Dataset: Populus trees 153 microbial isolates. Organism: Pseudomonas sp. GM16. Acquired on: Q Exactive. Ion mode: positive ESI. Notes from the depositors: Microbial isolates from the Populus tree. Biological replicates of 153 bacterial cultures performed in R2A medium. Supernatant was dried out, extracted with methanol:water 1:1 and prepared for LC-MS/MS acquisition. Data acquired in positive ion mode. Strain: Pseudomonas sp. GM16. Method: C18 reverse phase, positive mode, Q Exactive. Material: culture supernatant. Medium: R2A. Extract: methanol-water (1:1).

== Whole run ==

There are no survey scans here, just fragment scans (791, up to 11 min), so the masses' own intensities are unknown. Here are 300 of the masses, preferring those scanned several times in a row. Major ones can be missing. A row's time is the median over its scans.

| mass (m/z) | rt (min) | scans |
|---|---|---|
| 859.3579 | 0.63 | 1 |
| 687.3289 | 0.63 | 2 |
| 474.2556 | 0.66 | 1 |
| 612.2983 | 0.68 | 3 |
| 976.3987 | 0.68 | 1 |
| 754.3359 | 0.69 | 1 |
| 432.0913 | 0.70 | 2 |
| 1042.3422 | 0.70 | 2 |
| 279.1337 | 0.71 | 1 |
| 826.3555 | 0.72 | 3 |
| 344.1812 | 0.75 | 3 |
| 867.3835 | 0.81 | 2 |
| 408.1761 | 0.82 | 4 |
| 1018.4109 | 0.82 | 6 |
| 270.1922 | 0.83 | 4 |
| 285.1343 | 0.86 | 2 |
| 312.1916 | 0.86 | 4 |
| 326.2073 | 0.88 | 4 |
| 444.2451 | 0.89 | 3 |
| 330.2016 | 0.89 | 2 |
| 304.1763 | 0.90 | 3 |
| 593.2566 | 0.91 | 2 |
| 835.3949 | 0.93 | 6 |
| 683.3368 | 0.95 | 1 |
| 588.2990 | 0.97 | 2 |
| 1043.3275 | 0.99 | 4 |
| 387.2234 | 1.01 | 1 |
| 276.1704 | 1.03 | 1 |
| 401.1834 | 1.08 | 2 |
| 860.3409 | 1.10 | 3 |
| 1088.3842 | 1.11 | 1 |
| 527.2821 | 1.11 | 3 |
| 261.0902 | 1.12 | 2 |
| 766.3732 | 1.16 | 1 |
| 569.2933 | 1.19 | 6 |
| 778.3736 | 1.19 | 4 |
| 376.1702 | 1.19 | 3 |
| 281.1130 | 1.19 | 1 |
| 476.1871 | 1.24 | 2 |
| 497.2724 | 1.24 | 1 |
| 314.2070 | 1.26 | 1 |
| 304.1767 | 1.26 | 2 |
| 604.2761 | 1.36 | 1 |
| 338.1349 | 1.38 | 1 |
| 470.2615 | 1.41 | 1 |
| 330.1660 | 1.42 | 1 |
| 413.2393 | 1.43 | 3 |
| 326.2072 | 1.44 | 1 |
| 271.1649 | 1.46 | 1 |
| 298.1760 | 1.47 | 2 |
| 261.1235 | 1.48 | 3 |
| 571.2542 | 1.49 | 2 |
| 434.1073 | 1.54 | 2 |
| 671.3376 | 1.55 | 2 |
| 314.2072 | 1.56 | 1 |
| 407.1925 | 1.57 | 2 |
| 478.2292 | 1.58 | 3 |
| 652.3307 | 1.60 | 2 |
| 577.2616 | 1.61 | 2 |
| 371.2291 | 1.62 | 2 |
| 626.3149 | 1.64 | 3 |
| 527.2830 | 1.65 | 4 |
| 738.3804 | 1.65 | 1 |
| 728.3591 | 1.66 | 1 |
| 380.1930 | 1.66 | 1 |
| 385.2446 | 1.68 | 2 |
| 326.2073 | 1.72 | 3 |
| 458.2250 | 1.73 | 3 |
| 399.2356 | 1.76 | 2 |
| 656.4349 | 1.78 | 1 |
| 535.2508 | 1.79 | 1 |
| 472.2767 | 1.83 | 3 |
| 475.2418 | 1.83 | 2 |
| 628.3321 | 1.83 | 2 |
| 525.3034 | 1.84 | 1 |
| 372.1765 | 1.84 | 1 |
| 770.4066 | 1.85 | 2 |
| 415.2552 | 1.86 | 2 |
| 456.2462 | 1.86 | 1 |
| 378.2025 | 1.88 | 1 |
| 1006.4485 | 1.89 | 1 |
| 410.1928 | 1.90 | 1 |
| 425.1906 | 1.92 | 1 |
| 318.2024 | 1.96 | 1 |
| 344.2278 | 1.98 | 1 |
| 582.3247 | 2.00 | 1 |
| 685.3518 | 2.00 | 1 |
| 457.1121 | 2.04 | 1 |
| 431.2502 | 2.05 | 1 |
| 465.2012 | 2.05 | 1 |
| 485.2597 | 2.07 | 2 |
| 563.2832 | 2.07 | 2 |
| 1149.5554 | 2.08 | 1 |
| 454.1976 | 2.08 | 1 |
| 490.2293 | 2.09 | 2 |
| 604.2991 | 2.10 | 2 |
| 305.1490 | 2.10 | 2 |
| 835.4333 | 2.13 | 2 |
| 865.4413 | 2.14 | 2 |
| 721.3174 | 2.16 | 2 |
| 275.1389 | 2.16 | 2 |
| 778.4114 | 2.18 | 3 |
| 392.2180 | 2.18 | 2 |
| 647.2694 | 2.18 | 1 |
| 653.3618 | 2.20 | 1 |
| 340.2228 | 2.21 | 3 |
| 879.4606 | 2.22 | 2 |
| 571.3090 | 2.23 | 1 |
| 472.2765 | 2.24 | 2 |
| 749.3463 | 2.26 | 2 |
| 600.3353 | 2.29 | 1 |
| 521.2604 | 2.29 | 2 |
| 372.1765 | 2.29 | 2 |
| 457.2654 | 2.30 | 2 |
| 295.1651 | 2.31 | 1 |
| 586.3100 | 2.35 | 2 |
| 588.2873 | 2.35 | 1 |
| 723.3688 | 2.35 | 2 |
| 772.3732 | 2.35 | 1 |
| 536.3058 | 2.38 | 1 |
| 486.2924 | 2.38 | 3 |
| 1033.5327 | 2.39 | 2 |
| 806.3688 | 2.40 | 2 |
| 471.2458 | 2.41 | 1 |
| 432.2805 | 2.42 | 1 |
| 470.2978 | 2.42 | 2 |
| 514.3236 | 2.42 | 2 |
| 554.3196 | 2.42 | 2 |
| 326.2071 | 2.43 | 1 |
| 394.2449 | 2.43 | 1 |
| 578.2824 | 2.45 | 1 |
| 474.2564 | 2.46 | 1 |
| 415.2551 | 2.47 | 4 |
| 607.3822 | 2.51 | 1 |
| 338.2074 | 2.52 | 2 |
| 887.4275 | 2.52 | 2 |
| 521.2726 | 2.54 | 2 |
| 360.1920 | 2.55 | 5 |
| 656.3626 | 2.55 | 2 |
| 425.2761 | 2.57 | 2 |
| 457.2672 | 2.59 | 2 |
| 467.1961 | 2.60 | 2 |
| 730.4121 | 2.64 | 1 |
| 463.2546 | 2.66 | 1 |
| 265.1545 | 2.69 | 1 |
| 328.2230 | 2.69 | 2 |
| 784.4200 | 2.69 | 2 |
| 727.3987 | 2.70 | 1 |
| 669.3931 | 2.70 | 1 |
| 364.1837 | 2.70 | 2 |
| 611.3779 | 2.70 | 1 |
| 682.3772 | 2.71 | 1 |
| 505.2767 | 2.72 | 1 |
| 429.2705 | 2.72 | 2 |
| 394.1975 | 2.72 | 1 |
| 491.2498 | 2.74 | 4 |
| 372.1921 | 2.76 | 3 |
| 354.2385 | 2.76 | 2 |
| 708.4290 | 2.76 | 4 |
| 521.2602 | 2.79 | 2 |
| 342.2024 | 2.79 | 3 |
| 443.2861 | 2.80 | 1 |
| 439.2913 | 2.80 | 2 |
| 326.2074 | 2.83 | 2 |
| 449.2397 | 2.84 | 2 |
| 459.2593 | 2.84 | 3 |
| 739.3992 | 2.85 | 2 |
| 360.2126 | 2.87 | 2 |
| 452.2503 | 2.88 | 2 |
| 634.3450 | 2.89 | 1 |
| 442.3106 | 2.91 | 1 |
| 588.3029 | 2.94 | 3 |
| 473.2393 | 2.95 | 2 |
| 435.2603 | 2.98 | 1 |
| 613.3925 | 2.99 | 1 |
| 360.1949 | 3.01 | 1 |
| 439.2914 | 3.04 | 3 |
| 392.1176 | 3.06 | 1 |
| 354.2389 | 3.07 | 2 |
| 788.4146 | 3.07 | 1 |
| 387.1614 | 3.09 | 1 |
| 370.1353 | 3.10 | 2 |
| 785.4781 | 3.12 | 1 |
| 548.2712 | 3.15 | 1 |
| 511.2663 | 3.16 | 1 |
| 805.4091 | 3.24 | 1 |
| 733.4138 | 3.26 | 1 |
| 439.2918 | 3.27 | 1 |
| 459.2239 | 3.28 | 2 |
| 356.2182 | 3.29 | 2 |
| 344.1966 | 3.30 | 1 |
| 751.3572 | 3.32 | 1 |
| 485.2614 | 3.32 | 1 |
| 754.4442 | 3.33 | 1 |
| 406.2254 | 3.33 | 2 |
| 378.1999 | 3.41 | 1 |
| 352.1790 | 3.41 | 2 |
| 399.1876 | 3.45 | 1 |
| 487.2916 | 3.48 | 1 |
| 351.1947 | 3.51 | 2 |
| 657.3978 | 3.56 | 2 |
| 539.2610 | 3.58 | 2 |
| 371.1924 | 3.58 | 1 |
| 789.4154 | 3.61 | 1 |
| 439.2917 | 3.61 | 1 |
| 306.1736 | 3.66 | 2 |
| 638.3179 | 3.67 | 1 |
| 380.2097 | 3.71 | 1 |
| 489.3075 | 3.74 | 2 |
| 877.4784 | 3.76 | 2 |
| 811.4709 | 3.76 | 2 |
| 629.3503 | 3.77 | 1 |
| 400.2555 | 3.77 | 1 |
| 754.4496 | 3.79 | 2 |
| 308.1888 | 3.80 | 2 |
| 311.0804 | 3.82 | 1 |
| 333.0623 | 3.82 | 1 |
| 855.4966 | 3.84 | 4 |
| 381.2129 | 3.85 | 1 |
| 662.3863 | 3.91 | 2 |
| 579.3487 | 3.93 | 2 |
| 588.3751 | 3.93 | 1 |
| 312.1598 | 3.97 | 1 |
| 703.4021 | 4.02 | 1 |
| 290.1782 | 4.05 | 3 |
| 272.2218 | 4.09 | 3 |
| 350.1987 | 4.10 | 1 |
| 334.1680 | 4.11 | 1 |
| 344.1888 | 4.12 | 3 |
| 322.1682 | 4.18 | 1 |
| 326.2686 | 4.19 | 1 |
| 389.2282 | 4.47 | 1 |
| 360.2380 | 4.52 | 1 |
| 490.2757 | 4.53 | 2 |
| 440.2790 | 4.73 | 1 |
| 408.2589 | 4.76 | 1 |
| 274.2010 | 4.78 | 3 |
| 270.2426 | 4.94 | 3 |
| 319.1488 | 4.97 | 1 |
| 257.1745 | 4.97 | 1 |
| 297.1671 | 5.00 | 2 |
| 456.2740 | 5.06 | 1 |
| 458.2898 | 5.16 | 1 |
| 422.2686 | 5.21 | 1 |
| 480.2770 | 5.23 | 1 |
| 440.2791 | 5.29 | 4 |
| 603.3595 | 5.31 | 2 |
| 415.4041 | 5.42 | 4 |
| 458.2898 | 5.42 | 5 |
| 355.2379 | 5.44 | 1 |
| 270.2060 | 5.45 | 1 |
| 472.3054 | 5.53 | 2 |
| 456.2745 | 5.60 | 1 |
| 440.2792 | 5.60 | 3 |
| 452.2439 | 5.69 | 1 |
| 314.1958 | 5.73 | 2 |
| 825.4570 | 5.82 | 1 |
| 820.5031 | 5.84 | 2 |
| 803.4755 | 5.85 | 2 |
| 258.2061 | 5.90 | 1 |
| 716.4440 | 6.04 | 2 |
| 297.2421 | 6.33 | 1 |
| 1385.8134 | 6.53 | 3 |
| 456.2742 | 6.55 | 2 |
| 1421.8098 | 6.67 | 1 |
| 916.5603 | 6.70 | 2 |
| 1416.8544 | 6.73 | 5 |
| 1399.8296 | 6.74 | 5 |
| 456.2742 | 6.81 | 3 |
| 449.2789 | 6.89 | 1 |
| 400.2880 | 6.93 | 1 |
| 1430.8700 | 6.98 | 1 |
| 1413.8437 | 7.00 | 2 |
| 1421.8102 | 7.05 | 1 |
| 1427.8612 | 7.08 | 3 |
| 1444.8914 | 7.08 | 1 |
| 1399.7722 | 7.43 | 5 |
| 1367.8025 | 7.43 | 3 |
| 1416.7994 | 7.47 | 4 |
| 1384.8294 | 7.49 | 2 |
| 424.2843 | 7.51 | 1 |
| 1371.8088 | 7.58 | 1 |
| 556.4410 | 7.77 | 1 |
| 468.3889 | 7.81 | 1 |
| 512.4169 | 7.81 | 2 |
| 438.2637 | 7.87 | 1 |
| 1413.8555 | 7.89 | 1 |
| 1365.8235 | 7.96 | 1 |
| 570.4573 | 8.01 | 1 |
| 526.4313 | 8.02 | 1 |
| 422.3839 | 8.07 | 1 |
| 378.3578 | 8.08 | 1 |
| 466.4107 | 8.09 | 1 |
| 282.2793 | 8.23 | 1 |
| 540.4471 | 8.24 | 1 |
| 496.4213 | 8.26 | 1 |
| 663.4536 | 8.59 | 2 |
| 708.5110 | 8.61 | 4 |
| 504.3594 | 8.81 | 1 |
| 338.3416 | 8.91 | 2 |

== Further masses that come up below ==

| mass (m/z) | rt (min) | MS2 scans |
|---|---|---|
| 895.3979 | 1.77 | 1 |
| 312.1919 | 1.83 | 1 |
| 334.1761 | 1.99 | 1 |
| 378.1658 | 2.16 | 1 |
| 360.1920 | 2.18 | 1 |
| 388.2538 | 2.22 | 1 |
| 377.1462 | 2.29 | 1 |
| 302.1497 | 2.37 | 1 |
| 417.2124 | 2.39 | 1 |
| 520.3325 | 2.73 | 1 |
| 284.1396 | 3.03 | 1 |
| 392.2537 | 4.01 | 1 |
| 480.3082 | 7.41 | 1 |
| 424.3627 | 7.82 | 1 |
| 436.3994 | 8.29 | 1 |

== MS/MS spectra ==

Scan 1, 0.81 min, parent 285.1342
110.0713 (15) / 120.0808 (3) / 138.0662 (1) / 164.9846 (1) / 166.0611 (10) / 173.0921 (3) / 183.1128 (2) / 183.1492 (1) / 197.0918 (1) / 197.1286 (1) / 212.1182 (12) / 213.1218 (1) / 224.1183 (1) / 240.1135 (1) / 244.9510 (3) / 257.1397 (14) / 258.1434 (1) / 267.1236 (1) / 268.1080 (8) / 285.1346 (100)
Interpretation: Tentatively CYCLO(-HIS-PHE), O=C1NC(Cc2cnc[nH]2)C(=O)NC1Cc1ccccc1 or a related isomer (C15H16N4O2, [M+H]+). (p = 0.65).
Peak assignments:
m/z 110.0713 C5H8N3+
m/z 120.0808 C8H10N+
m/z 138.0662 C6H8N3O+
m/z 166.0611 C7H8N3O2+
m/z 212.1182 C13H14N3+ loss of C2H3NO2
m/z 224.1183 C14H14N3+ loss of CH3NO2
m/z 240.1135 C14H14N3O+ loss of CH3NO
m/z 257.1397 C14H17N4O+ loss of CO
m/z 267.1236 C15H15N4O+ loss of H2O
m/z 268.1080 C15H14N3O2+ loss of NH3
m/z 285.1346 C15H17N4O2+ (precursor)

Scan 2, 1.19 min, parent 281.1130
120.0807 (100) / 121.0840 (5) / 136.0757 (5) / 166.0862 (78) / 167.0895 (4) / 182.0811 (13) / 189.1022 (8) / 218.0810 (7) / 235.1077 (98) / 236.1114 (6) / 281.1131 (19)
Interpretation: Level 3: C13H16N2O5 | [M+H]+ | Asp-Phe or isomer | NC(CC(=O)O)C(O)=NC(Cc1ccccc1)C(=O)O.
Peak assignments:
m/z 120.0807 C8H10N+
m/z 166.0862 C9H12NO2+
m/z 235.1077 C12H15N2O3+ loss of CH2O2
m/z 281.1131 C13H17N2O5+ (precursor)

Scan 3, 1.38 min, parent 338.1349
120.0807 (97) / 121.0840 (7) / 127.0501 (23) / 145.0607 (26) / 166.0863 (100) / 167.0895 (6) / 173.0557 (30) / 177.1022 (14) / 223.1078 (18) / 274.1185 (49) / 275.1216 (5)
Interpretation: Tentatively Asp-Gly-Phe, NC(CC(=O)O)C(=O)NCC(=O)NC(Cc1ccccc1)C(=O)O or a related isomer (C15H19N3O6, [M+H]+). (p = 0.64).
Peak assignments:
m/z 120.0807 C8H10N+
m/z 127.0501 C5H7N2O2+
m/z 145.0607 C5H9N2O3+
m/z 166.0863 C9H12NO2+
m/z 173.0557 C6H9N2O4+
m/z 177.1022 C10H13N2O+
m/z 223.1078 C11H15N2O3+
m/z 274.1185 C14H16N3O3+ loss of CH2O2 + H2O

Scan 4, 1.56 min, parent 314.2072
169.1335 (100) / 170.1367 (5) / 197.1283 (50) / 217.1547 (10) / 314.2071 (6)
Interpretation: Likely Pro-Val-Val, CC(C)C(NC(=O)C(NC(=O)C1CCCN1)C(C)C)C(=O)O or a close isomer (C15H27N3O4, [M+H]+). (p = 0.79).
Peak assignments:
m/z 169.1335 C9H17N2O+
m/z 197.1283 C10H17N2O2+
m/z 217.1547 C10H21N2O3+ loss of C5H7NO
m/z 314.2071 C15H28N3O4+ (precursor)

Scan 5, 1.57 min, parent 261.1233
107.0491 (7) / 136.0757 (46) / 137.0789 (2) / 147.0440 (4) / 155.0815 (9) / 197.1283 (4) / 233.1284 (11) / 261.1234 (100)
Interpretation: Formula C14H16N2O3, ion [M+H]+. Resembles cyclo(tyrosyl-prolyl) (O=C1C(Cc2ccc(O)cc2)N=C(O)C2CCCN12) but not peak for peak; possibly an isomer.
Peak assignments:
m/z 107.0491 C7H7O+
m/z 136.0757 C8H10NO+
m/z 147.0440 C9H7O2+
m/z 155.0815 C7H11N2O2+
m/z 233.1284 C13H17N2O2+ loss of CO
m/z 261.1234 C14H17N2O3+ (precursor)

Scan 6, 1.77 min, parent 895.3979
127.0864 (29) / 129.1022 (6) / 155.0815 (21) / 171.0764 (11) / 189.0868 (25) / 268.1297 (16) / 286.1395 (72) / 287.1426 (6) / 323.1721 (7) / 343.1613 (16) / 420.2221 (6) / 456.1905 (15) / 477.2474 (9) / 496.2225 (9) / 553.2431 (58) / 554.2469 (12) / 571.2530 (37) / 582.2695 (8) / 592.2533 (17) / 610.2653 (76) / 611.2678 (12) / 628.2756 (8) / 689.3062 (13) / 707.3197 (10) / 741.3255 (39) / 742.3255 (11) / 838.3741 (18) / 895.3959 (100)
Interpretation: Tentatively CSCCC(NC(=O)C1CCCN1C(=O)CNC(=O)C1CC(O)CN1C(=O)C1CCCN1C(=O)CN)C(=O)NCC(=O)N1CCCC1C(=O)N1CC(O)CC1C(=O)NCC(=O)O or a related isomer (C38H58N10O13S, [M+H]+). (p = 0.51).
Peak assignments:
m/z 127.0864 C6H11N2O+
m/z 129.1022 C6H13N2O+
m/z 155.0815 C7H11N2O2+
m/z 171.0764 C7H11N2O3+
m/z 189.0868 C7H13N2O4+
m/z 286.1395 C12H20N3O5+
m/z 742.3255 C35H48N7O9S+
m/z 838.3741 C36H56N9O12S+ loss of C2H3NO
m/z 895.3959 C38H59N10O13S+ (precursor)
Candidates for C38H58N10O13S [M+H]+, with the chance of each:
CSCCC(NC(=O)C1CCCN1C(=O)CNC(=O)C1CC(O)CN1C(=O)C1CCCN1C(=O)CN)C(=O)NCC(=O)N1CCCC1C(=O)N1CC(O)CC1C(=O)NCC(=O)O, p=27%
CSCCC(NC(=O)CNC(=O)C1CCCN1C(=O)C1CC(O)CN1C(=O)CN)C(=O)N1CCCC1C(=O)NCC(=O)N1CC(O)CC1C(=O)N1CCCC1C(=O)NCC(=O)O, p=3%
none of these, p=70%

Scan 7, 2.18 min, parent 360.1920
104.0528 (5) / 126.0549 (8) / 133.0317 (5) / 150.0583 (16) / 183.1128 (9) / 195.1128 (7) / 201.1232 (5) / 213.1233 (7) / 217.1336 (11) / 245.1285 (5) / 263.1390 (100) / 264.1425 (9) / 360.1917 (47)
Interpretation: Tentatively Pro-Pro-Phe, O=C(O)C(Cc1ccccc1)NC(=O)C1CCCN1C(=O)C1CCCN1 or a related isomer (C19H25N3O4, [M+H]+). (p = 0.54).
Peak assignments:
m/z 126.0549 C6H8NO2+
m/z 183.1128 C9H15N2O2+
m/z 195.1128 C10H15N2O2+
m/z 201.1232 C9H17N2O3+
m/z 213.1233 C10H17N2O3+
m/z 217.1336 C13H17N2O+
m/z 245.1285 C14H17N2O2+
m/z 263.1390 C14H19N2O3+ loss of C5H7NO
m/z 360.1917 C19H26N3O4+ (precursor)

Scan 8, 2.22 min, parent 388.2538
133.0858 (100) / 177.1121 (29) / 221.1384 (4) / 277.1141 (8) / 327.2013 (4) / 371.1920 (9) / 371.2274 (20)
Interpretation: Best structure, with high confidence: Octaethylene glycol, OCCOCCOCCOCCOCCOCCOCCOCCO (C16H34O9, [M+NH4]+). (p = 0.90).
Peak assignments:
m/z 133.0858 C6H13O3+
m/z 177.1121 C8H17O4+
m/z 327.2013 C14H31O8+ loss of C2H7NO
m/z 371.2274 C16H35O9+ loss of NH3
Candidates for C16H34O9 [M+NH4]+, with the chance of each:
Octaethylene glycol, OCCOCCOCCOCCOCCOCCOCCOCCO, p=90%
none of these, p=10%

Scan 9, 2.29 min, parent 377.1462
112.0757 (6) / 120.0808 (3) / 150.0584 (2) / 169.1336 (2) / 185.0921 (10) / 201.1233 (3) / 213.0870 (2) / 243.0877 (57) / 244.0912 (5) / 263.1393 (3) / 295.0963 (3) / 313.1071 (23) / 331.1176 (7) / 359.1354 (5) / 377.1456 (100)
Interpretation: Likely Riboflavin, Cc1cc2nc3c(=O)[nH]c(=O)nc-3n(CC(O)C(O)C(O)CO)c2cc1C or a close isomer (C17H20N4O6, [M+H]+). This scan alone may not settle the call. (p = 0.88).
Peak assignments:
m/z 112.0757 C6H10NO+
m/z 120.0808 C8H10N+
m/z 169.1336 C9H17N2O+
m/z 185.0921 C8H13N2O3+
m/z 201.1233 C9H17N2O3+
m/z 213.0870 C9H13N2O4+
m/z 243.0877 C12H11N4O2+
m/z 263.1393 C14H19N2O3+
m/z 313.1071 C16H15N3O4+•
m/z 331.1176 C16H17N3O5+•
m/z 359.1354 C17H19N4O5+ loss of H2O
m/z 377.1456 C17H21N4O6+ (precursor)

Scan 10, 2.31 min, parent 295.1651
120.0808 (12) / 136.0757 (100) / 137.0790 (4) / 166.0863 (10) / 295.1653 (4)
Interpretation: Neutral formula C15H22N2O4 ([M+H]+); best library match H-Tyr-Leu-OH, SMILES CC(C)CC(NC(=O)C(N)Cc1ccc(O)cc1)C(=O)O. Stereochemistry is not determined.
Peak assignments:
m/z 120.0808 C8H10N+
m/z 136.0757 C8H10NO+
m/z 166.0863 C9H12NO2+
m/z 295.1653 C15H23N2O4+ (precursor)

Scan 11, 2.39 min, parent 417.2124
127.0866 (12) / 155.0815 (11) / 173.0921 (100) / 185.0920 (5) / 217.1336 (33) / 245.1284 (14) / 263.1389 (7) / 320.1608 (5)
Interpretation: Tentatively O=C(O)CNC(=O)C1CCCN1C(=O)C(Cc1ccccc1)NC(=O)C1CCCN1 or a related isomer (C21H28N4O5, [M+H]+). (p = 0.53).
Peak assignments:
m/z 127.0866 C6H11N2O+
m/z 155.0815 C7H11N2O2+
m/z 173.0921 C7H13N2O3+
m/z 185.0920 C8H13N2O3+
m/z 217.1336 C13H17N2O+
m/z 245.1284 C14H17N2O2+
m/z 263.1389 C14H19N2O3+
m/z 320.1608 C16H22N3O4+ loss of C5H7NO

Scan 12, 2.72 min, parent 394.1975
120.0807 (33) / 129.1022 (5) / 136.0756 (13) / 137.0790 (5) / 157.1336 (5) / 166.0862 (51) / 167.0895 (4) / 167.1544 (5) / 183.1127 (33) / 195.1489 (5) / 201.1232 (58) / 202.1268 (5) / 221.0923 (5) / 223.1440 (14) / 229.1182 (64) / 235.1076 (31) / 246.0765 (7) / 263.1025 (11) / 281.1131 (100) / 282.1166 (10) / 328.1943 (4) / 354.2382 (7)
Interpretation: Tentatively Leu-Asp-Phe, CC(C)CC(N)C(=O)NC(CC(=O)O)C(=O)NC(Cc1ccccc1)C(=O)O or a related isomer (C19H27N3O6, [M+H]+). (p = 0.51).
Peak assignments:
m/z 120.0807 C8H10N+
m/z 129.1022 C6H13N2O+
m/z 136.0756 C8H10NO+
m/z 157.1336 C8H17N2O+
m/z 166.0862 C9H12NO2+
m/z 167.1544 C10H19N2+
m/z 183.1127 C9H15N2O2+
m/z 195.1489 C11H19N2O+
m/z 201.1232 C9H17N2O3+
m/z 221.0923 C11H13N2O3+
m/z 223.1440 C12H19N2O2+
m/z 229.1182 C10H17N2O4+
m/z 235.1076 C12H15N2O3+
m/z 246.0765 C13H12NO4+
m/z 263.1025 C13H15N2O4+
m/z 281.1131 C13H17N2O5+

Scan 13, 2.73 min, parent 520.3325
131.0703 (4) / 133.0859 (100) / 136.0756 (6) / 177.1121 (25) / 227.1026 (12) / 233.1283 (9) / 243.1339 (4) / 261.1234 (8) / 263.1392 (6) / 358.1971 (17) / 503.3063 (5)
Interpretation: Likely undecaethylene glycol, OCCOCCOCCOCCOCCOCCOCCOCCOCCOCCOCCO or a close isomer (C22H46O12, [M+NH4]+). (p = 0.78).
Peak assignments:
m/z 131.0703 C6H11O3+
m/z 133.0859 C6H13O3+
m/z 177.1121 C8H17O4+
m/z 503.3063 C22H47O12+ loss of NH3
Candidates for C22H46O12 [M+NH4]+, with the chance of each:
undecaethylene glycol, OCCOCCOCCOCCOCCOCCOCCOCCOCCOCCOCCO, p=39%
none of these, p=61%

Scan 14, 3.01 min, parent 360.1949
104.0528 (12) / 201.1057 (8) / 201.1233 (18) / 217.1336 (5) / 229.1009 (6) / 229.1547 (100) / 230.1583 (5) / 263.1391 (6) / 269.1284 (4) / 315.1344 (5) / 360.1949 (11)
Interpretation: Tentatively Met-Pro-Ile, CCC(C)C(NC(=O)C1CCCN1C(=O)C(N)CCSC)C(=O)O or a related isomer (C16H29N3O4S, [M+H]+). (p = 0.51).
Peak assignments:
m/z 104.0528 C4H10NS+
m/z 201.1057 C9H17N2OS+
m/z 201.1233 C9H17N2O3+
m/z 217.1336 C13H17N2O+
m/z 229.1009 C10H17N2O2S+
m/z 229.1547 C11H21N2O3+
m/z 263.1391 C14H19N2O3+
m/z 360.1949 C16H30N3O4S+ (precursor)

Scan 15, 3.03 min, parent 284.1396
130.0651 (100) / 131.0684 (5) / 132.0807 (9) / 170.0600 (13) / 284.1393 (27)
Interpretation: Neutral formula C16H17N3O2 ([M+H]+); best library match cyclo(L-Trp-L-Pro), SMILES [nH]1cc(CC2NC(=O)C3CCCN3C2=O)c2ccccc12.
Peak assignments:
m/z 130.0651 C9H8N+ indolylmethyl (quinolinium)
m/z 132.0807 C9H10N+
m/z 170.0600 C11H8NO+
m/z 284.1393 C16H18N3O2+ (precursor)

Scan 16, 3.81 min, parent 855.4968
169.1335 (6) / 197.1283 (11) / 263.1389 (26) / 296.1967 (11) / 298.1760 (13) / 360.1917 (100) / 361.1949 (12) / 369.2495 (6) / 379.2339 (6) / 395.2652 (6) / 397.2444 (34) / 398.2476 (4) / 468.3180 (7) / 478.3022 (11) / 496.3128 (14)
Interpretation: Tentatively CC(C)C(NC(=O)C(NC(=O)C1CCCN1C(=O)C(N)C(C)O)C(C)C)C(=O)NC(C(=O)N1CCCC1C(=O)N1CCCC1C(=O)NC(Cc1ccccc1)C(=O)O)C(C)C or a related isomer (C43H66N8O10, [M+H]+). (p = 0.63).
Peak assignments:
m/z 169.1335 C9H17N2O+
m/z 197.1283 C10H17N2O2+
m/z 263.1389 C14H19N2O3+
m/z 296.1967 C15H26N3O3+
m/z 298.1760 C14H24N3O4+
m/z 360.1917 C19H26N3O4+

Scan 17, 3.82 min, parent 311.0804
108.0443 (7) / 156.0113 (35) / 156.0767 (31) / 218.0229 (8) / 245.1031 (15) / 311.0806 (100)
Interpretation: Neutral formula C12H14N4O4S ([M+H]+); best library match Sulfadimethoxine, SMILES c1(N)ccc(S(=O)(=O)Nc2cc(OC)nc(OC)n2)cc1.
Peak assignments:
m/z 108.0443 C6H6NO+
m/z 156.0113 C6H6NO2S+
m/z 156.0767 C6H10N3O2+
m/z 218.0229 C6H8N3O4S+ loss of C6H7N
m/z 245.1031 C12H13N4O2+ loss of H2O2S
m/z 311.0806 C12H15N4O4S+ (precursor)

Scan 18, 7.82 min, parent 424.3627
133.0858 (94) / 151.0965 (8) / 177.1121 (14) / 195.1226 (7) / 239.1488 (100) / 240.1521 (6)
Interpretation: Likely Laureth-5, CCCCCCCCCCCCOCCOCCOCCOCCOCCO or a close isomer (C22H46O6, [M+NH4]+). (p = 0.79). Likely class: Organooxygen compounds.
Peak assignments:
m/z 151.0965 C6H15O4+
m/z 195.1226 C8H19O5+
m/z 239.1488 C10H23O6+
Candidates for C22H46O6 [M+NH4]+, with the chance of each:
Laureth-5, CCCCCCCCCCCCOCCOCCOCCOCCOCCO, p=44%
CCCCCCCCCCC(C)OCCOCCOCCOCCOCCO, p=17%
CCCCCCCCCC(CC)OCCOCCOCCOCCOCCO, p=4%
CCCCCCCC(CCCC)OCCOCCOCCOCCOCCO, p=3%
none of these, p=32%

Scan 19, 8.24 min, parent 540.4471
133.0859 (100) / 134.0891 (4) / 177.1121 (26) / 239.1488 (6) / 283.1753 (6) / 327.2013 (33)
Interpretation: Tentatively CCCCCCCCCCCCCCOCCOCCOCCOCCOCCOCCOCCO or a related isomer (C28H58O8, [M+NH4]+). (p = 0.51). Likely class: Organooxygen compounds.
Peak assignments:
m/z 239.1488 C10H23O6+
m/z 283.1753 C12H27O7+
m/z 327.2013 C14H31O8+

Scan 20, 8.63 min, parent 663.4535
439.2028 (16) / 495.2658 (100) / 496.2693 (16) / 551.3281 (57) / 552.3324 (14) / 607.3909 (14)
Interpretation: Level 2: Tris(2,4-di-tert-butylphenyl)phosphate | C42H63O4P | [M+H]+ | CC(C)(C)c1ccc(OP(=O)(Oc2ccc(C(C)(C)C)cc2C(C)(C)C)Oc2ccc(C(C)(C)C)cc2C(C)(C)C)c(C(C)(C)C)c1 Isomers are not excluded.
Peak assignments:
m/z 439.2028 C26H32O4P+
m/z 495.2658 C30H40O4P+
m/z 551.3281 C34H48O4P+
m/z 607.3909 C38H56O4P+ loss of C4H8

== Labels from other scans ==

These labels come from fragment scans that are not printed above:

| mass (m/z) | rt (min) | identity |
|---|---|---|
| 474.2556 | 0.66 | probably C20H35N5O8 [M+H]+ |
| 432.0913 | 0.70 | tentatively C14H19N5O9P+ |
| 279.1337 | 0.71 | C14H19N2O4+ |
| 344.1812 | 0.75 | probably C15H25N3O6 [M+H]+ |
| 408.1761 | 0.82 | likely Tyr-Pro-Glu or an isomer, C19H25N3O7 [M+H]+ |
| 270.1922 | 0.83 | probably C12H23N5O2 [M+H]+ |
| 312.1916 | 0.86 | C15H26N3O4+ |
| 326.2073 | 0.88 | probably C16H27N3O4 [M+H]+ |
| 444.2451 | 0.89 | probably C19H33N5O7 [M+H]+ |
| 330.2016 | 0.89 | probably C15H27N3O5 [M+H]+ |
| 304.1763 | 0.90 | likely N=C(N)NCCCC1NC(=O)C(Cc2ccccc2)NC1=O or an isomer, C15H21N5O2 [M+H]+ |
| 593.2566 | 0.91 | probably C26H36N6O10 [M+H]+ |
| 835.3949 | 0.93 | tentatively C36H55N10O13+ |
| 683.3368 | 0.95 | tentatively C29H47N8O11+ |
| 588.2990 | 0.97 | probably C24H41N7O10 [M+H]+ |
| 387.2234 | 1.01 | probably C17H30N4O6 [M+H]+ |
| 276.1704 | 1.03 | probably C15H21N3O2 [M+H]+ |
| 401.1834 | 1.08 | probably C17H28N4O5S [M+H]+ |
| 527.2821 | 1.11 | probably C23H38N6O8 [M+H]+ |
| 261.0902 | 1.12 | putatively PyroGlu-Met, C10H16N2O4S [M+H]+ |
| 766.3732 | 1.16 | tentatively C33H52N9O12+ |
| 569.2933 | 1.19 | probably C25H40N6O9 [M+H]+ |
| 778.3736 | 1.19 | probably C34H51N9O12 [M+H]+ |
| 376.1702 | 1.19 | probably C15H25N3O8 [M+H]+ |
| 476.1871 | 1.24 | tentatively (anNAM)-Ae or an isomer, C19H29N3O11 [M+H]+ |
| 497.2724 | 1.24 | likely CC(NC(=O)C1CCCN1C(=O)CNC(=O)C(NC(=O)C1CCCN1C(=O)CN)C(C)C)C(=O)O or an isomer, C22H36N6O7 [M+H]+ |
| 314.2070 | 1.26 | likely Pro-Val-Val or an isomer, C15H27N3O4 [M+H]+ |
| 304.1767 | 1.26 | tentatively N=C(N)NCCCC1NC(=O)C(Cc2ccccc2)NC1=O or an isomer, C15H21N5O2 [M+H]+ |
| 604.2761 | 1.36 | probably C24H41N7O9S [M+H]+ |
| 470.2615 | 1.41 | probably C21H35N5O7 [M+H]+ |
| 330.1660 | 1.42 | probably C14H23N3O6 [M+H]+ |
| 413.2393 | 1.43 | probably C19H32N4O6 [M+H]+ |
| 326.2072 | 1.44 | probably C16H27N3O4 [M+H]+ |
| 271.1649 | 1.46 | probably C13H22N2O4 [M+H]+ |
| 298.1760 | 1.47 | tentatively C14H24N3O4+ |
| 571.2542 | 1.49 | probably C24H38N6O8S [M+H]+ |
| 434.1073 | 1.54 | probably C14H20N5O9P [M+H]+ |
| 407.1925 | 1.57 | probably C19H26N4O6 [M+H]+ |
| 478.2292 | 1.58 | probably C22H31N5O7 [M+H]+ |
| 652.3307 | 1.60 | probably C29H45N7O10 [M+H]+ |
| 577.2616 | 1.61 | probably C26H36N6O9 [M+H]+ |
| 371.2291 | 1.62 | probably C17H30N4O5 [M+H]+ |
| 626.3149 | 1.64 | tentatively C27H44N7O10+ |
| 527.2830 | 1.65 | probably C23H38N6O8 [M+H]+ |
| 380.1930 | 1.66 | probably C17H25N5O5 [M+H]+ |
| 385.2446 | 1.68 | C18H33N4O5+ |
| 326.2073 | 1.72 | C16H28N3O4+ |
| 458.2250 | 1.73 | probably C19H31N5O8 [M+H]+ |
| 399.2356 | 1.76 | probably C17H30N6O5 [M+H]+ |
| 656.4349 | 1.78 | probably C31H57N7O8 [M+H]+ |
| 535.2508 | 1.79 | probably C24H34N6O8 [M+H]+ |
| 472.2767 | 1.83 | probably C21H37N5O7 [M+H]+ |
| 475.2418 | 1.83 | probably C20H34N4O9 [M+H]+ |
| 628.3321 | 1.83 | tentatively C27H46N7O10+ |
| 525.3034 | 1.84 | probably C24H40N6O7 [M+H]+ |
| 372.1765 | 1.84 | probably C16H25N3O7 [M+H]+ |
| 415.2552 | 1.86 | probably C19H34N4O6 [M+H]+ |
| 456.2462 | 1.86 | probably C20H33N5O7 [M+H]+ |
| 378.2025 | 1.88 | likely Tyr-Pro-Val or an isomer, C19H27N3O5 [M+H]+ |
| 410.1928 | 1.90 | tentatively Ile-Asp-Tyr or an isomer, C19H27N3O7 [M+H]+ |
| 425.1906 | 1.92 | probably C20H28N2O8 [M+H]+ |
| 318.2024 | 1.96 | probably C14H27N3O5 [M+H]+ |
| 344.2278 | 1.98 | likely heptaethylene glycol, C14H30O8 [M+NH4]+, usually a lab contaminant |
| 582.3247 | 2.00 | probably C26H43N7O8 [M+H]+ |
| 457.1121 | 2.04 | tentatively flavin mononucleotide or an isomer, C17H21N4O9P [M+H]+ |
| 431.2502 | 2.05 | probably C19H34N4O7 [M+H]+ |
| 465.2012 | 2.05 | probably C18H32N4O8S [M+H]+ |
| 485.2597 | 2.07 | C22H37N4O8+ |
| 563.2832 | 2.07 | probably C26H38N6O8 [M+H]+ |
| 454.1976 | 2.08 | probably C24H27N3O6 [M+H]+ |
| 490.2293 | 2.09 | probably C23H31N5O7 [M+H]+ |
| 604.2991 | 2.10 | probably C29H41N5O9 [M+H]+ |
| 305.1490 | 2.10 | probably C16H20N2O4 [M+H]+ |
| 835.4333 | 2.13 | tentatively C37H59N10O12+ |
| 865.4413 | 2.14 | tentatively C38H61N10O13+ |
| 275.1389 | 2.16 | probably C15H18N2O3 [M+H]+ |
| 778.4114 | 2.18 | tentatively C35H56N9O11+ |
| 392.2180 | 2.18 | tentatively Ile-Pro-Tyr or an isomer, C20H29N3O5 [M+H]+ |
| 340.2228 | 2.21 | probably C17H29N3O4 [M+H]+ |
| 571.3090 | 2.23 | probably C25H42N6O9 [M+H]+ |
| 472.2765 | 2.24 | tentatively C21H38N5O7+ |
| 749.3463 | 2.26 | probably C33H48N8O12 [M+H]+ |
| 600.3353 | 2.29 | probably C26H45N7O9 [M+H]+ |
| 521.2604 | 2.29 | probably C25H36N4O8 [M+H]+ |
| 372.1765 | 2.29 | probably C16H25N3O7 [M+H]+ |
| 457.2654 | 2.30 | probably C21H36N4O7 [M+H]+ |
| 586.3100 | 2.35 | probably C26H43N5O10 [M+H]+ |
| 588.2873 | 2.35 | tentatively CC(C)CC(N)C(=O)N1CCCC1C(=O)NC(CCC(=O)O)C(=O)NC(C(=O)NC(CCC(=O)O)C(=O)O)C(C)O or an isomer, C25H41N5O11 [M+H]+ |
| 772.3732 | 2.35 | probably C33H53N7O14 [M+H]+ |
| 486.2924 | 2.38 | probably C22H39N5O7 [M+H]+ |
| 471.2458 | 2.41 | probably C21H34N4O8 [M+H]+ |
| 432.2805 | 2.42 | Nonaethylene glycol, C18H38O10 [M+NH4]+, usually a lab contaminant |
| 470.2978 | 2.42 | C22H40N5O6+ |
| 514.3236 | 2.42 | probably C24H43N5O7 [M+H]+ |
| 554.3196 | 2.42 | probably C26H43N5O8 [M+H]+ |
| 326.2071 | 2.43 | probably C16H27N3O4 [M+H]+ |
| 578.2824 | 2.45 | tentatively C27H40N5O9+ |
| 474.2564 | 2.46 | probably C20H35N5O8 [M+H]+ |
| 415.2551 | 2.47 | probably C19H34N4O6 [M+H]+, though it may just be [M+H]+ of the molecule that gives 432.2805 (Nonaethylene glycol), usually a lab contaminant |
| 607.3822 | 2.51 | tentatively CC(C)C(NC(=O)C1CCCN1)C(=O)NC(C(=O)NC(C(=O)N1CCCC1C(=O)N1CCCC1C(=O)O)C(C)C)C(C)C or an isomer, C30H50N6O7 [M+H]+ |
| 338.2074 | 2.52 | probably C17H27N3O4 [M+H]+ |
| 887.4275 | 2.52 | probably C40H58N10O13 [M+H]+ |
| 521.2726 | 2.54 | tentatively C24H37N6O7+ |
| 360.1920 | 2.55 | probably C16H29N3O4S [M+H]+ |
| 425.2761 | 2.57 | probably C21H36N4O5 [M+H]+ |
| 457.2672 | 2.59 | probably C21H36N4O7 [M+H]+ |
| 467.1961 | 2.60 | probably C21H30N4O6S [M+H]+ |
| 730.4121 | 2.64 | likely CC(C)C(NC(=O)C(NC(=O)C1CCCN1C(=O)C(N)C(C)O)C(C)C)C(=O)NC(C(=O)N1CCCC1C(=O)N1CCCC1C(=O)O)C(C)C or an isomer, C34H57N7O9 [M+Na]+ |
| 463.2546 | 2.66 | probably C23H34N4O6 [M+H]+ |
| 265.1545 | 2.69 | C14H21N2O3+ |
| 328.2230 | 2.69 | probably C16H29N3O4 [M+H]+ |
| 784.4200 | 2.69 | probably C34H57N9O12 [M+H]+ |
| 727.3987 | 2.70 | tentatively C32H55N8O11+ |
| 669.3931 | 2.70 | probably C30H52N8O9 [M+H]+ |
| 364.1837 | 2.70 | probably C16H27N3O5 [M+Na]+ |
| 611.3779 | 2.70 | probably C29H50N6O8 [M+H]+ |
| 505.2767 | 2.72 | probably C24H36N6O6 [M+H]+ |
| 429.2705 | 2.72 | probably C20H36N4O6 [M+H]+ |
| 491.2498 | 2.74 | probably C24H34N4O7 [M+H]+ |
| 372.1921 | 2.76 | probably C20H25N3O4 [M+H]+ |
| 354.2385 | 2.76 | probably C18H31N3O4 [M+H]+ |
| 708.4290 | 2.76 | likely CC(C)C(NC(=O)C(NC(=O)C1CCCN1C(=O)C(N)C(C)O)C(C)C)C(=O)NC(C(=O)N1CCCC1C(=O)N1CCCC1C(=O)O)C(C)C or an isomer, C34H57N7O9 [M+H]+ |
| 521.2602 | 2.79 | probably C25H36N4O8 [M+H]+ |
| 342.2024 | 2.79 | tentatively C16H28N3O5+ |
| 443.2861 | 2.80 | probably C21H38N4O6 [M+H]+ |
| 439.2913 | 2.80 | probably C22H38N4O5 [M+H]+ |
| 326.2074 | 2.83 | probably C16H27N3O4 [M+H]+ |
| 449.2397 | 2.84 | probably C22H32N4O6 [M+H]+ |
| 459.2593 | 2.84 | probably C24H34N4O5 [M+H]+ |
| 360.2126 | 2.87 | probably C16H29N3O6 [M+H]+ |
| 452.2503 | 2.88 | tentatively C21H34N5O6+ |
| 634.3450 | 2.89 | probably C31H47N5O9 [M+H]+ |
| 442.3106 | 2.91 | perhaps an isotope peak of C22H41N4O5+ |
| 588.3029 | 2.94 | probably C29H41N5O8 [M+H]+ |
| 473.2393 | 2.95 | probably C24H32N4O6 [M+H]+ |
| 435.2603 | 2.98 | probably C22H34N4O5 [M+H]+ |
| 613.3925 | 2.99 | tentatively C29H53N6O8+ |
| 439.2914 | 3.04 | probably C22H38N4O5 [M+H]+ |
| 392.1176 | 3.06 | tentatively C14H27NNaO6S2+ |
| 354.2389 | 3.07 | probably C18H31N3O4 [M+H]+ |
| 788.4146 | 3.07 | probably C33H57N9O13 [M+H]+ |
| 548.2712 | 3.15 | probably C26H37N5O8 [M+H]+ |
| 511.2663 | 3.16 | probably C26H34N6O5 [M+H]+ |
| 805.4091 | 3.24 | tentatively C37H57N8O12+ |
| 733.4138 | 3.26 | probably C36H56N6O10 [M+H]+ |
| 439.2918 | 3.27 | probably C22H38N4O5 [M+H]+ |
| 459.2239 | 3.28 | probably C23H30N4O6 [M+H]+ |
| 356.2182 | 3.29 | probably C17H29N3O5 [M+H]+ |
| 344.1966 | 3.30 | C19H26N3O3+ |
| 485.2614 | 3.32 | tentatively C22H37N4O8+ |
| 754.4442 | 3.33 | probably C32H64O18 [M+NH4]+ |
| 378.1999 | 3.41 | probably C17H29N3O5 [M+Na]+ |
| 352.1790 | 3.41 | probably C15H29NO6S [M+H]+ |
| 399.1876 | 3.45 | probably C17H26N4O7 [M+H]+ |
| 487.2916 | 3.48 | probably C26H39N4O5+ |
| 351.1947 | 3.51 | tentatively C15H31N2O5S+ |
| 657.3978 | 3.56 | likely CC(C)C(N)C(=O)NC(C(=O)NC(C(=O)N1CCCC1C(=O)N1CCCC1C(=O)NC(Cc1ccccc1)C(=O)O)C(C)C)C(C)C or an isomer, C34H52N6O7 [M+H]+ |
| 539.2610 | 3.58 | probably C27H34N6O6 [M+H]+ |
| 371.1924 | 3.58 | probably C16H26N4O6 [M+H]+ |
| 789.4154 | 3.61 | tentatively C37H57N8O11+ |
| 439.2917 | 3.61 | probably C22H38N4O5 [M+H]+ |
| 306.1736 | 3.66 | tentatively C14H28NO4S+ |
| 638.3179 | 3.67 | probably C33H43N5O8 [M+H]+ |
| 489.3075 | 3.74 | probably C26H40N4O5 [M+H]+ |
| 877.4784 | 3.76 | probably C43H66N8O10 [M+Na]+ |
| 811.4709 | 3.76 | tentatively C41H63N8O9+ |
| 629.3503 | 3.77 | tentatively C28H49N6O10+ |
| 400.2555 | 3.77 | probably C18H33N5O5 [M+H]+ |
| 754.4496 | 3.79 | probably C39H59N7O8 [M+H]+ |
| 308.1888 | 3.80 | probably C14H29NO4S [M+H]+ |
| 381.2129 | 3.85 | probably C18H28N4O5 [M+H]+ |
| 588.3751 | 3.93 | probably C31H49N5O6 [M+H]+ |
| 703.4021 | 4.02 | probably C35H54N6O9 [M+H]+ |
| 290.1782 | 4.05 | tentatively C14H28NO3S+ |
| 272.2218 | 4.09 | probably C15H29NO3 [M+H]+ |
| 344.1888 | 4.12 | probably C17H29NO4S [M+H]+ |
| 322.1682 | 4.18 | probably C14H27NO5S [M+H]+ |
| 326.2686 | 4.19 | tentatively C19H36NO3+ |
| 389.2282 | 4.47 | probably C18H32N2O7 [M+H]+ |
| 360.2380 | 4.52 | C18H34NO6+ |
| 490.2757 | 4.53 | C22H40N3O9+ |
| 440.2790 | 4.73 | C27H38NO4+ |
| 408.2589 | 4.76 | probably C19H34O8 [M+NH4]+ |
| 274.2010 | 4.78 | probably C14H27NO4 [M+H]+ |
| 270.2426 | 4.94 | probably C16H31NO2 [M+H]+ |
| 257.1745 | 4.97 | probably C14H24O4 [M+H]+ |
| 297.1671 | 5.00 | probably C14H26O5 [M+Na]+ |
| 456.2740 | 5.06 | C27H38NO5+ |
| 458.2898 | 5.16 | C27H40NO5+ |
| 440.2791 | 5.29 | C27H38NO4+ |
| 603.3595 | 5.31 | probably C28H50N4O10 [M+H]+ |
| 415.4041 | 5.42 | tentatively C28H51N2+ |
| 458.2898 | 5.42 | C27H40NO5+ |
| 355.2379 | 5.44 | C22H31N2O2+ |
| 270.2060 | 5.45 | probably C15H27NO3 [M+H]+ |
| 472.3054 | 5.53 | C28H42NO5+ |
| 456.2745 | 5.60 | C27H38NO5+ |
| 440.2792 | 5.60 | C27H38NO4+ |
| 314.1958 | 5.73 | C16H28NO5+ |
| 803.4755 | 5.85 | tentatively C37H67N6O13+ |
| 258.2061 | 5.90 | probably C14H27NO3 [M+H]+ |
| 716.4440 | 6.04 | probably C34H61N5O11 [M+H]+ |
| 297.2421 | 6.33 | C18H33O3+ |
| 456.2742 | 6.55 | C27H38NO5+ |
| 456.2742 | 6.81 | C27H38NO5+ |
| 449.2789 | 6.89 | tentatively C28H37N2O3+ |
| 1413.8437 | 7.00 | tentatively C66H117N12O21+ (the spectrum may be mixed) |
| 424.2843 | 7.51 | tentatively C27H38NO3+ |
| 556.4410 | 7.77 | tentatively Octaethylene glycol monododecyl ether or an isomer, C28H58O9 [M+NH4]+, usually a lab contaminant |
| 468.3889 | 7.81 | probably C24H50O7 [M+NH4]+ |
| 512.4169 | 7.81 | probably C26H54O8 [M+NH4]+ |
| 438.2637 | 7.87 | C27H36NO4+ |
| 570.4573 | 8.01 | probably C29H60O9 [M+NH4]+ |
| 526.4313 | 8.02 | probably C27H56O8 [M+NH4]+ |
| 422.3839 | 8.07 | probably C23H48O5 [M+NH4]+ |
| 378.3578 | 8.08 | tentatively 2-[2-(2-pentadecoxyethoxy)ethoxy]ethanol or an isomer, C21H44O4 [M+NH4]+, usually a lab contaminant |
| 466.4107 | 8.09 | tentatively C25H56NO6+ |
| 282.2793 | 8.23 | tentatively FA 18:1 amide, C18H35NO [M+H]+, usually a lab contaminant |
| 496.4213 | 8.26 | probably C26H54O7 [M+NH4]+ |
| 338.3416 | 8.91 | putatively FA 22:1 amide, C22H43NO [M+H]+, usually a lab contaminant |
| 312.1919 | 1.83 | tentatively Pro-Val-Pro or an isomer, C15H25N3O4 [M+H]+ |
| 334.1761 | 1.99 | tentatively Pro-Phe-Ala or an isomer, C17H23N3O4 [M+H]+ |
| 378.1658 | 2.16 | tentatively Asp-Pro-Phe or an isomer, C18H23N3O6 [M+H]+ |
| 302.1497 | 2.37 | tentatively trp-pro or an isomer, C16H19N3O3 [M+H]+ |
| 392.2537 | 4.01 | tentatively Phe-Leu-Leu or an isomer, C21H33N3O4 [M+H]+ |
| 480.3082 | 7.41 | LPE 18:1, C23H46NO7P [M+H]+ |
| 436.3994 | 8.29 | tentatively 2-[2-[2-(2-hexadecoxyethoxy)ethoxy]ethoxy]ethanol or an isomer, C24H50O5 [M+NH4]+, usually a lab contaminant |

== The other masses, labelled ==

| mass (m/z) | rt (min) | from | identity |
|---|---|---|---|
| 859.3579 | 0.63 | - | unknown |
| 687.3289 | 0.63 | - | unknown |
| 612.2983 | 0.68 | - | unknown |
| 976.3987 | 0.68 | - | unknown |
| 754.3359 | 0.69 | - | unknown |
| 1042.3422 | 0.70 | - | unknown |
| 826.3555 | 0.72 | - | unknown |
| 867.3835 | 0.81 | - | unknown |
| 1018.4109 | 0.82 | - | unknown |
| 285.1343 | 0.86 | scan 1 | tentatively CYCLO(-HIS-PHE) or an isomer, C15H16N4O2 [M+H]+ |
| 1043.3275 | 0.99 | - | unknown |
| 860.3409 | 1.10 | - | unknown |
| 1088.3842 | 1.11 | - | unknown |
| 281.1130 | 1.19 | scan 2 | tentatively Asp-Phe or an isomer, C13H16N2O5 [M+H]+ |
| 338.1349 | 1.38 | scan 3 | tentatively Asp-Gly-Phe or an isomer, C15H19N3O6 [M+H]+ |
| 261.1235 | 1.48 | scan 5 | tentatively cyclo(tyrosyl-prolyl) or an isomer, C14H16N2O3 [M+H]+ |
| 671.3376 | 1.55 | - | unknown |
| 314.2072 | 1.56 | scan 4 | likely Pro-Val-Val or an isomer, C15H27N3O4 [M+H]+ |
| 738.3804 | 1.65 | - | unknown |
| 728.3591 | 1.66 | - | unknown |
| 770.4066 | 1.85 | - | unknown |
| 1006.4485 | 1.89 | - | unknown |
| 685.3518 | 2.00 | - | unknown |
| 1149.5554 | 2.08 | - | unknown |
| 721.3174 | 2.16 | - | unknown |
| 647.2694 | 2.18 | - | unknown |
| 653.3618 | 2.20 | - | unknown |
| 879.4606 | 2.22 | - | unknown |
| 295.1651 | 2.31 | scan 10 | putatively H-Tyr-Leu-OH or an isomer, C15H22N2O4 [M+H]+ |
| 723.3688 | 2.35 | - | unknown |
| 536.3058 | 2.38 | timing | probably [M+Na]+ of the molecule that gives 514.3236 (C24H43N5O7) |
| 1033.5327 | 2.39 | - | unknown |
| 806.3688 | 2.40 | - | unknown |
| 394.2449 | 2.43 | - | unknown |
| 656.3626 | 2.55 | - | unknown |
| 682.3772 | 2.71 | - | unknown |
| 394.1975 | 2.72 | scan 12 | tentatively Leu-Asp-Phe or an isomer, C19H27N3O6 [M+H]+ |
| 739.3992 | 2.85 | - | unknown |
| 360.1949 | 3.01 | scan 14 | tentatively Met-Pro-Ile or an isomer, C16H29N3O4S [M+H]+ |
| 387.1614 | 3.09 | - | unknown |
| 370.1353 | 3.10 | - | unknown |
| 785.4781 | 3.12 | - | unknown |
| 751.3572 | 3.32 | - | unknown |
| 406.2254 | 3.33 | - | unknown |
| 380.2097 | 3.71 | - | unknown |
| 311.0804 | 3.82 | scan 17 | putatively Sulfadimethoxine, C12H14N4O4S [M+H]+, often an added standard |
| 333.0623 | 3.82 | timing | probably [M+Na]+ of the molecule that gives 311.0804 (putatively Sulfadimethoxine), often an added standard |
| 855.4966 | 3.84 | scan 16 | tentatively CC(C)C(NC(=O)C(NC(=O)C1CCCN1C(=O)C(N)C(C)O)C(C)C)C(=O)NC(C(=O)N1CCCC1C(=O)N1CCCC1C(=O)NC(Cc1ccccc1)C(=O)O)C(C)C or an isomer, C43H66N8O10 [M+H]+ |
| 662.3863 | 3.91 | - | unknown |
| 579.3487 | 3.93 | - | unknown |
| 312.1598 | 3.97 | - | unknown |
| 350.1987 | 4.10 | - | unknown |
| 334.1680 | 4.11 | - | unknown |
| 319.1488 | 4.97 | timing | probably [M+2Na-H]+ of the molecule that gives 297.1671 (C14H26O5) |
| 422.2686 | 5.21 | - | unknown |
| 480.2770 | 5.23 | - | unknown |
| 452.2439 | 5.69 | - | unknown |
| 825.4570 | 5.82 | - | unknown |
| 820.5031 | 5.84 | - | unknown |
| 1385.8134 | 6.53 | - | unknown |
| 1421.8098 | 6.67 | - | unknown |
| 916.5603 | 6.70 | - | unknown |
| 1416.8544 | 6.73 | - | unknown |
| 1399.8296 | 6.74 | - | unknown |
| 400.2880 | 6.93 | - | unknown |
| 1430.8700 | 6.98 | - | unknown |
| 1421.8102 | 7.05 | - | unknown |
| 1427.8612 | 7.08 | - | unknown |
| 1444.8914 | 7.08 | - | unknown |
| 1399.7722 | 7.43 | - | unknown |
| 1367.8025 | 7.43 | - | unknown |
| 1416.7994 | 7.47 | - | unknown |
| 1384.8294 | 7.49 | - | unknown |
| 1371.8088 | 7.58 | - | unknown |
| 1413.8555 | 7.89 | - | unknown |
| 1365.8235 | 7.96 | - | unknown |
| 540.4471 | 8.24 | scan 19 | tentatively CCCCCCCCCCCCCCOCCOCCOCCOCCOCCOCCOCCO or an isomer, C28H58O8 [M+NH4]+, usually a lab contaminant |
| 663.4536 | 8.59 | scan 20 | putatively Tris(2,4-di-tert-butylphenyl)phosphate, C42H63O4P [M+H]+, usually a lab contaminant |
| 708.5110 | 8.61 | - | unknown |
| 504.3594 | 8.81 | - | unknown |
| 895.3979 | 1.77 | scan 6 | tentatively CSCCC(NC(=O)C1CCCN1C(=O)CNC(=O)C1CC(O)CN1C(=O)C1CCCN1C(=O)CN)C(=O)NCC(=O)N1CCCC1C(=O)N1CC(O)CC1C(=O)NCC(=O)O or an isomer, C38H58N10O13S [M+H]+ |
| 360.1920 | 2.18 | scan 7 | tentatively Pro-Pro-Phe or an isomer, C19H25N3O4 [M+H]+ |
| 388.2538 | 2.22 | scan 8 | Octaethylene glycol, C16H34O9 [M+NH4]+, usually a lab contaminant |
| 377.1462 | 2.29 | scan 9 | likely Riboflavin or an isomer, C17H20N4O6 [M+H]+ |
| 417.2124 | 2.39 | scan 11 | tentatively O=C(O)CNC(=O)C1CCCN1C(=O)C(Cc1ccccc1)NC(=O)C1CCCN1 or an isomer, C21H28N4O5 [M+H]+ |
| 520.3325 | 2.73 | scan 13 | likely undecaethylene glycol or an isomer, C22H46O12 [M+NH4]+, usually a lab contaminant |
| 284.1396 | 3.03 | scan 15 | putatively cyclo(L-Trp-L-Pro), C16H17N3O2 [M+H]+ |
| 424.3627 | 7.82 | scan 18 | likely Laureth-5 or an isomer, C22H46O6 [M+NH4]+, usually a lab contaminant |

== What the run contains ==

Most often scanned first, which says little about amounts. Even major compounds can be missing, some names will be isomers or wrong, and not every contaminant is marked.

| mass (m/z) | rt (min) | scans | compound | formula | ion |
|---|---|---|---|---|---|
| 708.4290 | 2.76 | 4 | likely CC(C)C(NC(=O)C(NC(=O)C1CCCN1C(=O)C(N)C(C)O)C(C)C)C(=O)NC(C(=O)N1CCCC1C(=O)N1CCCC1C(=O)O)C(C)C or an isomer | C34H57N7O9 | [M+H]+ |
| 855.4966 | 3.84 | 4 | tentatively CC(C)C(NC(=O)C(NC(=O)C1CCCN1C(=O)C(N)C(C)O)C(C)C)C(=O)NC(C(=O)N1CCCC1C(=O)N1CCCC1C(=O)NC(Cc1ccccc1)C(=O)O)C(C)C or an isomer | C43H66N8O10 | [M+H]+ |
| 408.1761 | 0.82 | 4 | likely Tyr-Pro-Glu or an isomer | C19H25N3O7 | [M+H]+ |
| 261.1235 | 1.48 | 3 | tentatively cyclo(tyrosyl-prolyl) or an isomer | C14H16N2O3 | [M+H]+ |
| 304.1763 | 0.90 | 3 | likely N=C(N)NCCCC1NC(=O)C(Cc2ccccc2)NC1=O or an isomer | C15H21N5O2 | [M+H]+ |
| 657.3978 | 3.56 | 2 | likely CC(C)C(N)C(=O)NC(C(=O)NC(C(=O)N1CCCC1C(=O)N1CCCC1C(=O)NC(Cc1ccccc1)C(=O)O)C(C)C)C(C)C or an isomer | C34H52N6O7 | [M+H]+ |
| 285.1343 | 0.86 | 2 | tentatively CYCLO(-HIS-PHE) or an isomer | C15H16N4O2 | [M+H]+ |
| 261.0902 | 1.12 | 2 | putatively PyroGlu-Met | C10H16N2O4S | [M+H]+ |
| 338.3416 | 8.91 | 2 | putatively FA 22:1 amide, usually a lab contaminant | C22H43NO | [M+H]+ |
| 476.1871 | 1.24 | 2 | tentatively (anNAM)-Ae or an isomer | C19H29N3O11 | [M+H]+ |
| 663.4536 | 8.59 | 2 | putatively Tris(2,4-di-tert-butylphenyl)phosphate, usually a lab contaminant | C42H63O4P | [M+H]+ |
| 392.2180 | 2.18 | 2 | tentatively Ile-Pro-Tyr or an isomer | C20H29N3O5 | [M+H]+ |
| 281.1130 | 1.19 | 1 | tentatively Asp-Phe or an isomer | C13H16N2O5 | [M+H]+ |
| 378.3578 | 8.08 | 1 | tentatively 2-[2-(2-pentadecoxyethoxy)ethoxy]ethanol or an isomer, usually a lab contaminant | C21H44O4 | [M+NH4]+ |
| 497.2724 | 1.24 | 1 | likely CC(NC(=O)C1CCCN1C(=O)CNC(=O)C(NC(=O)C1CCCN1C(=O)CN)C(C)C)C(=O)O or an isomer | C22H36N6O7 | [M+H]+ |
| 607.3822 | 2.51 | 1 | tentatively CC(C)C(NC(=O)C1CCCN1)C(=O)NC(C(=O)NC(C(=O)N1CCCC1C(=O)N1CCCC1C(=O)O)C(C)C)C(C)C or an isomer | C30H50N6O7 | [M+H]+ |
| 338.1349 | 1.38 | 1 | tentatively Asp-Gly-Phe or an isomer | C15H19N3O6 | [M+H]+ |
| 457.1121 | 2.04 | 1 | tentatively flavin mononucleotide or an isomer | C17H21N4O9P | [M+H]+ |
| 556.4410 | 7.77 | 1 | tentatively Octaethylene glycol monododecyl ether or an isomer, usually a lab contaminant | C28H58O9 | [M+NH4]+ |
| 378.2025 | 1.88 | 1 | likely Tyr-Pro-Val or an isomer | C19H27N3O5 | [M+H]+ |
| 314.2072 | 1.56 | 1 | likely Pro-Val-Val or an isomer | C15H27N3O4 | [M+H]+ |
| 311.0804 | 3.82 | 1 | putatively Sulfadimethoxine, often an added standard | C12H14N4O4S | [M+H]+ |
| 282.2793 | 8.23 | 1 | tentatively FA 18:1 amide, usually a lab contaminant | C18H35NO | [M+H]+ |
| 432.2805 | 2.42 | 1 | Nonaethylene glycol, usually a lab contaminant | C18H38O10 | [M+NH4]+ |
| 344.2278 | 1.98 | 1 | likely heptaethylene glycol, usually a lab contaminant | C14H30O8 | [M+NH4]+ |
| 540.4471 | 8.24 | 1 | tentatively CCCCCCCCCCCCCCOCCOCCOCCOCCOCCOCCOCCO or an isomer, usually a lab contaminant | C28H58O8 | [M+NH4]+ |
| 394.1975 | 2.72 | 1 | tentatively Leu-Asp-Phe or an isomer | C19H27N3O6 | [M+H]+ |
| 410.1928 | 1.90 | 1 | tentatively Ile-Asp-Tyr or an isomer | C19H27N3O7 | [M+H]+ |
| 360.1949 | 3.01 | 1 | tentatively Met-Pro-Ile or an isomer | C16H29N3O4S | [M+H]+ |
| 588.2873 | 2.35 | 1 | tentatively CC(C)CC(N)C(=O)N1CCCC1C(=O)NC(CCC(=O)O)C(=O)NC(C(=O)NC(CCC(=O)O)C(=O)O)C(C)O or an isomer | C25H41N5O11 | [M+H]+ |
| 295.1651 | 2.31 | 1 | putatively H-Tyr-Leu-OH or an isomer | C15H22N2O4 | [M+H]+ |
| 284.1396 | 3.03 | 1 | putatively cyclo(L-Trp-L-Pro) | C16H17N3O2 | [M+H]+ |
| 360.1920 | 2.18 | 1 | tentatively Pro-Pro-Phe or an isomer | C19H25N3O4 | [M+H]+ |
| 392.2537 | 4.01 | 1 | tentatively Phe-Leu-Leu or an isomer | C21H33N3O4 | [M+H]+ |
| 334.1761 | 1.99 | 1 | tentatively Pro-Phe-Ala or an isomer | C17H23N3O4 | [M+H]+ |
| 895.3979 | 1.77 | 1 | tentatively CSCCC(NC(=O)C1CCCN1C(=O)CNC(=O)C1CC(O)CN1C(=O)C1CCCN1C(=O)CN)C(=O)NCC(=O)N1CCCC1C(=O)N1CC(O)CC1C(=O)NCC(=O)O or an isomer | C38H58N10O13S | [M+H]+ |
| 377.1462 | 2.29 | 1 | likely Riboflavin or an isomer | C17H20N4O6 | [M+H]+ |
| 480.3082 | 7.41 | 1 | LPE 18:1 | C23H46NO7P | [M+H]+ |
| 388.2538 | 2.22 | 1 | Octaethylene glycol, usually a lab contaminant | C16H34O9 | [M+NH4]+ |
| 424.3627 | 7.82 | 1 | likely Laureth-5 or an isomer, usually a lab contaminant | C22H46O6 | [M+NH4]+ |
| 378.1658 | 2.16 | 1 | tentatively Asp-Pro-Phe or an isomer | C18H23N3O6 | [M+H]+ |
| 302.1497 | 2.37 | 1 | tentatively trp-pro or an isomer | C16H19N3O3 | [M+H]+ |
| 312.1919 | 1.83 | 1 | tentatively Pro-Val-Pro or an isomer | C15H25N3O4 | [M+H]+ |
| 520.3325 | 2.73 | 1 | likely undecaethylene glycol or an isomer, usually a lab contaminant | C22H46O12 | [M+NH4]+ |
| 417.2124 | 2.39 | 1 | tentatively O=C(O)CNC(=O)C1CCCN1C(=O)C(Cc1ccccc1)NC(=O)C1CCCN1 or an isomer | C21H28N4O5 | [M+H]+ |
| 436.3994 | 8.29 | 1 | tentatively 2-[2-[2-(2-hexadecoxyethoxy)ethoxy]ethoxy]ethanol or an isomer, usually a lab contaminant | C24H50O5 | [M+NH4]+ |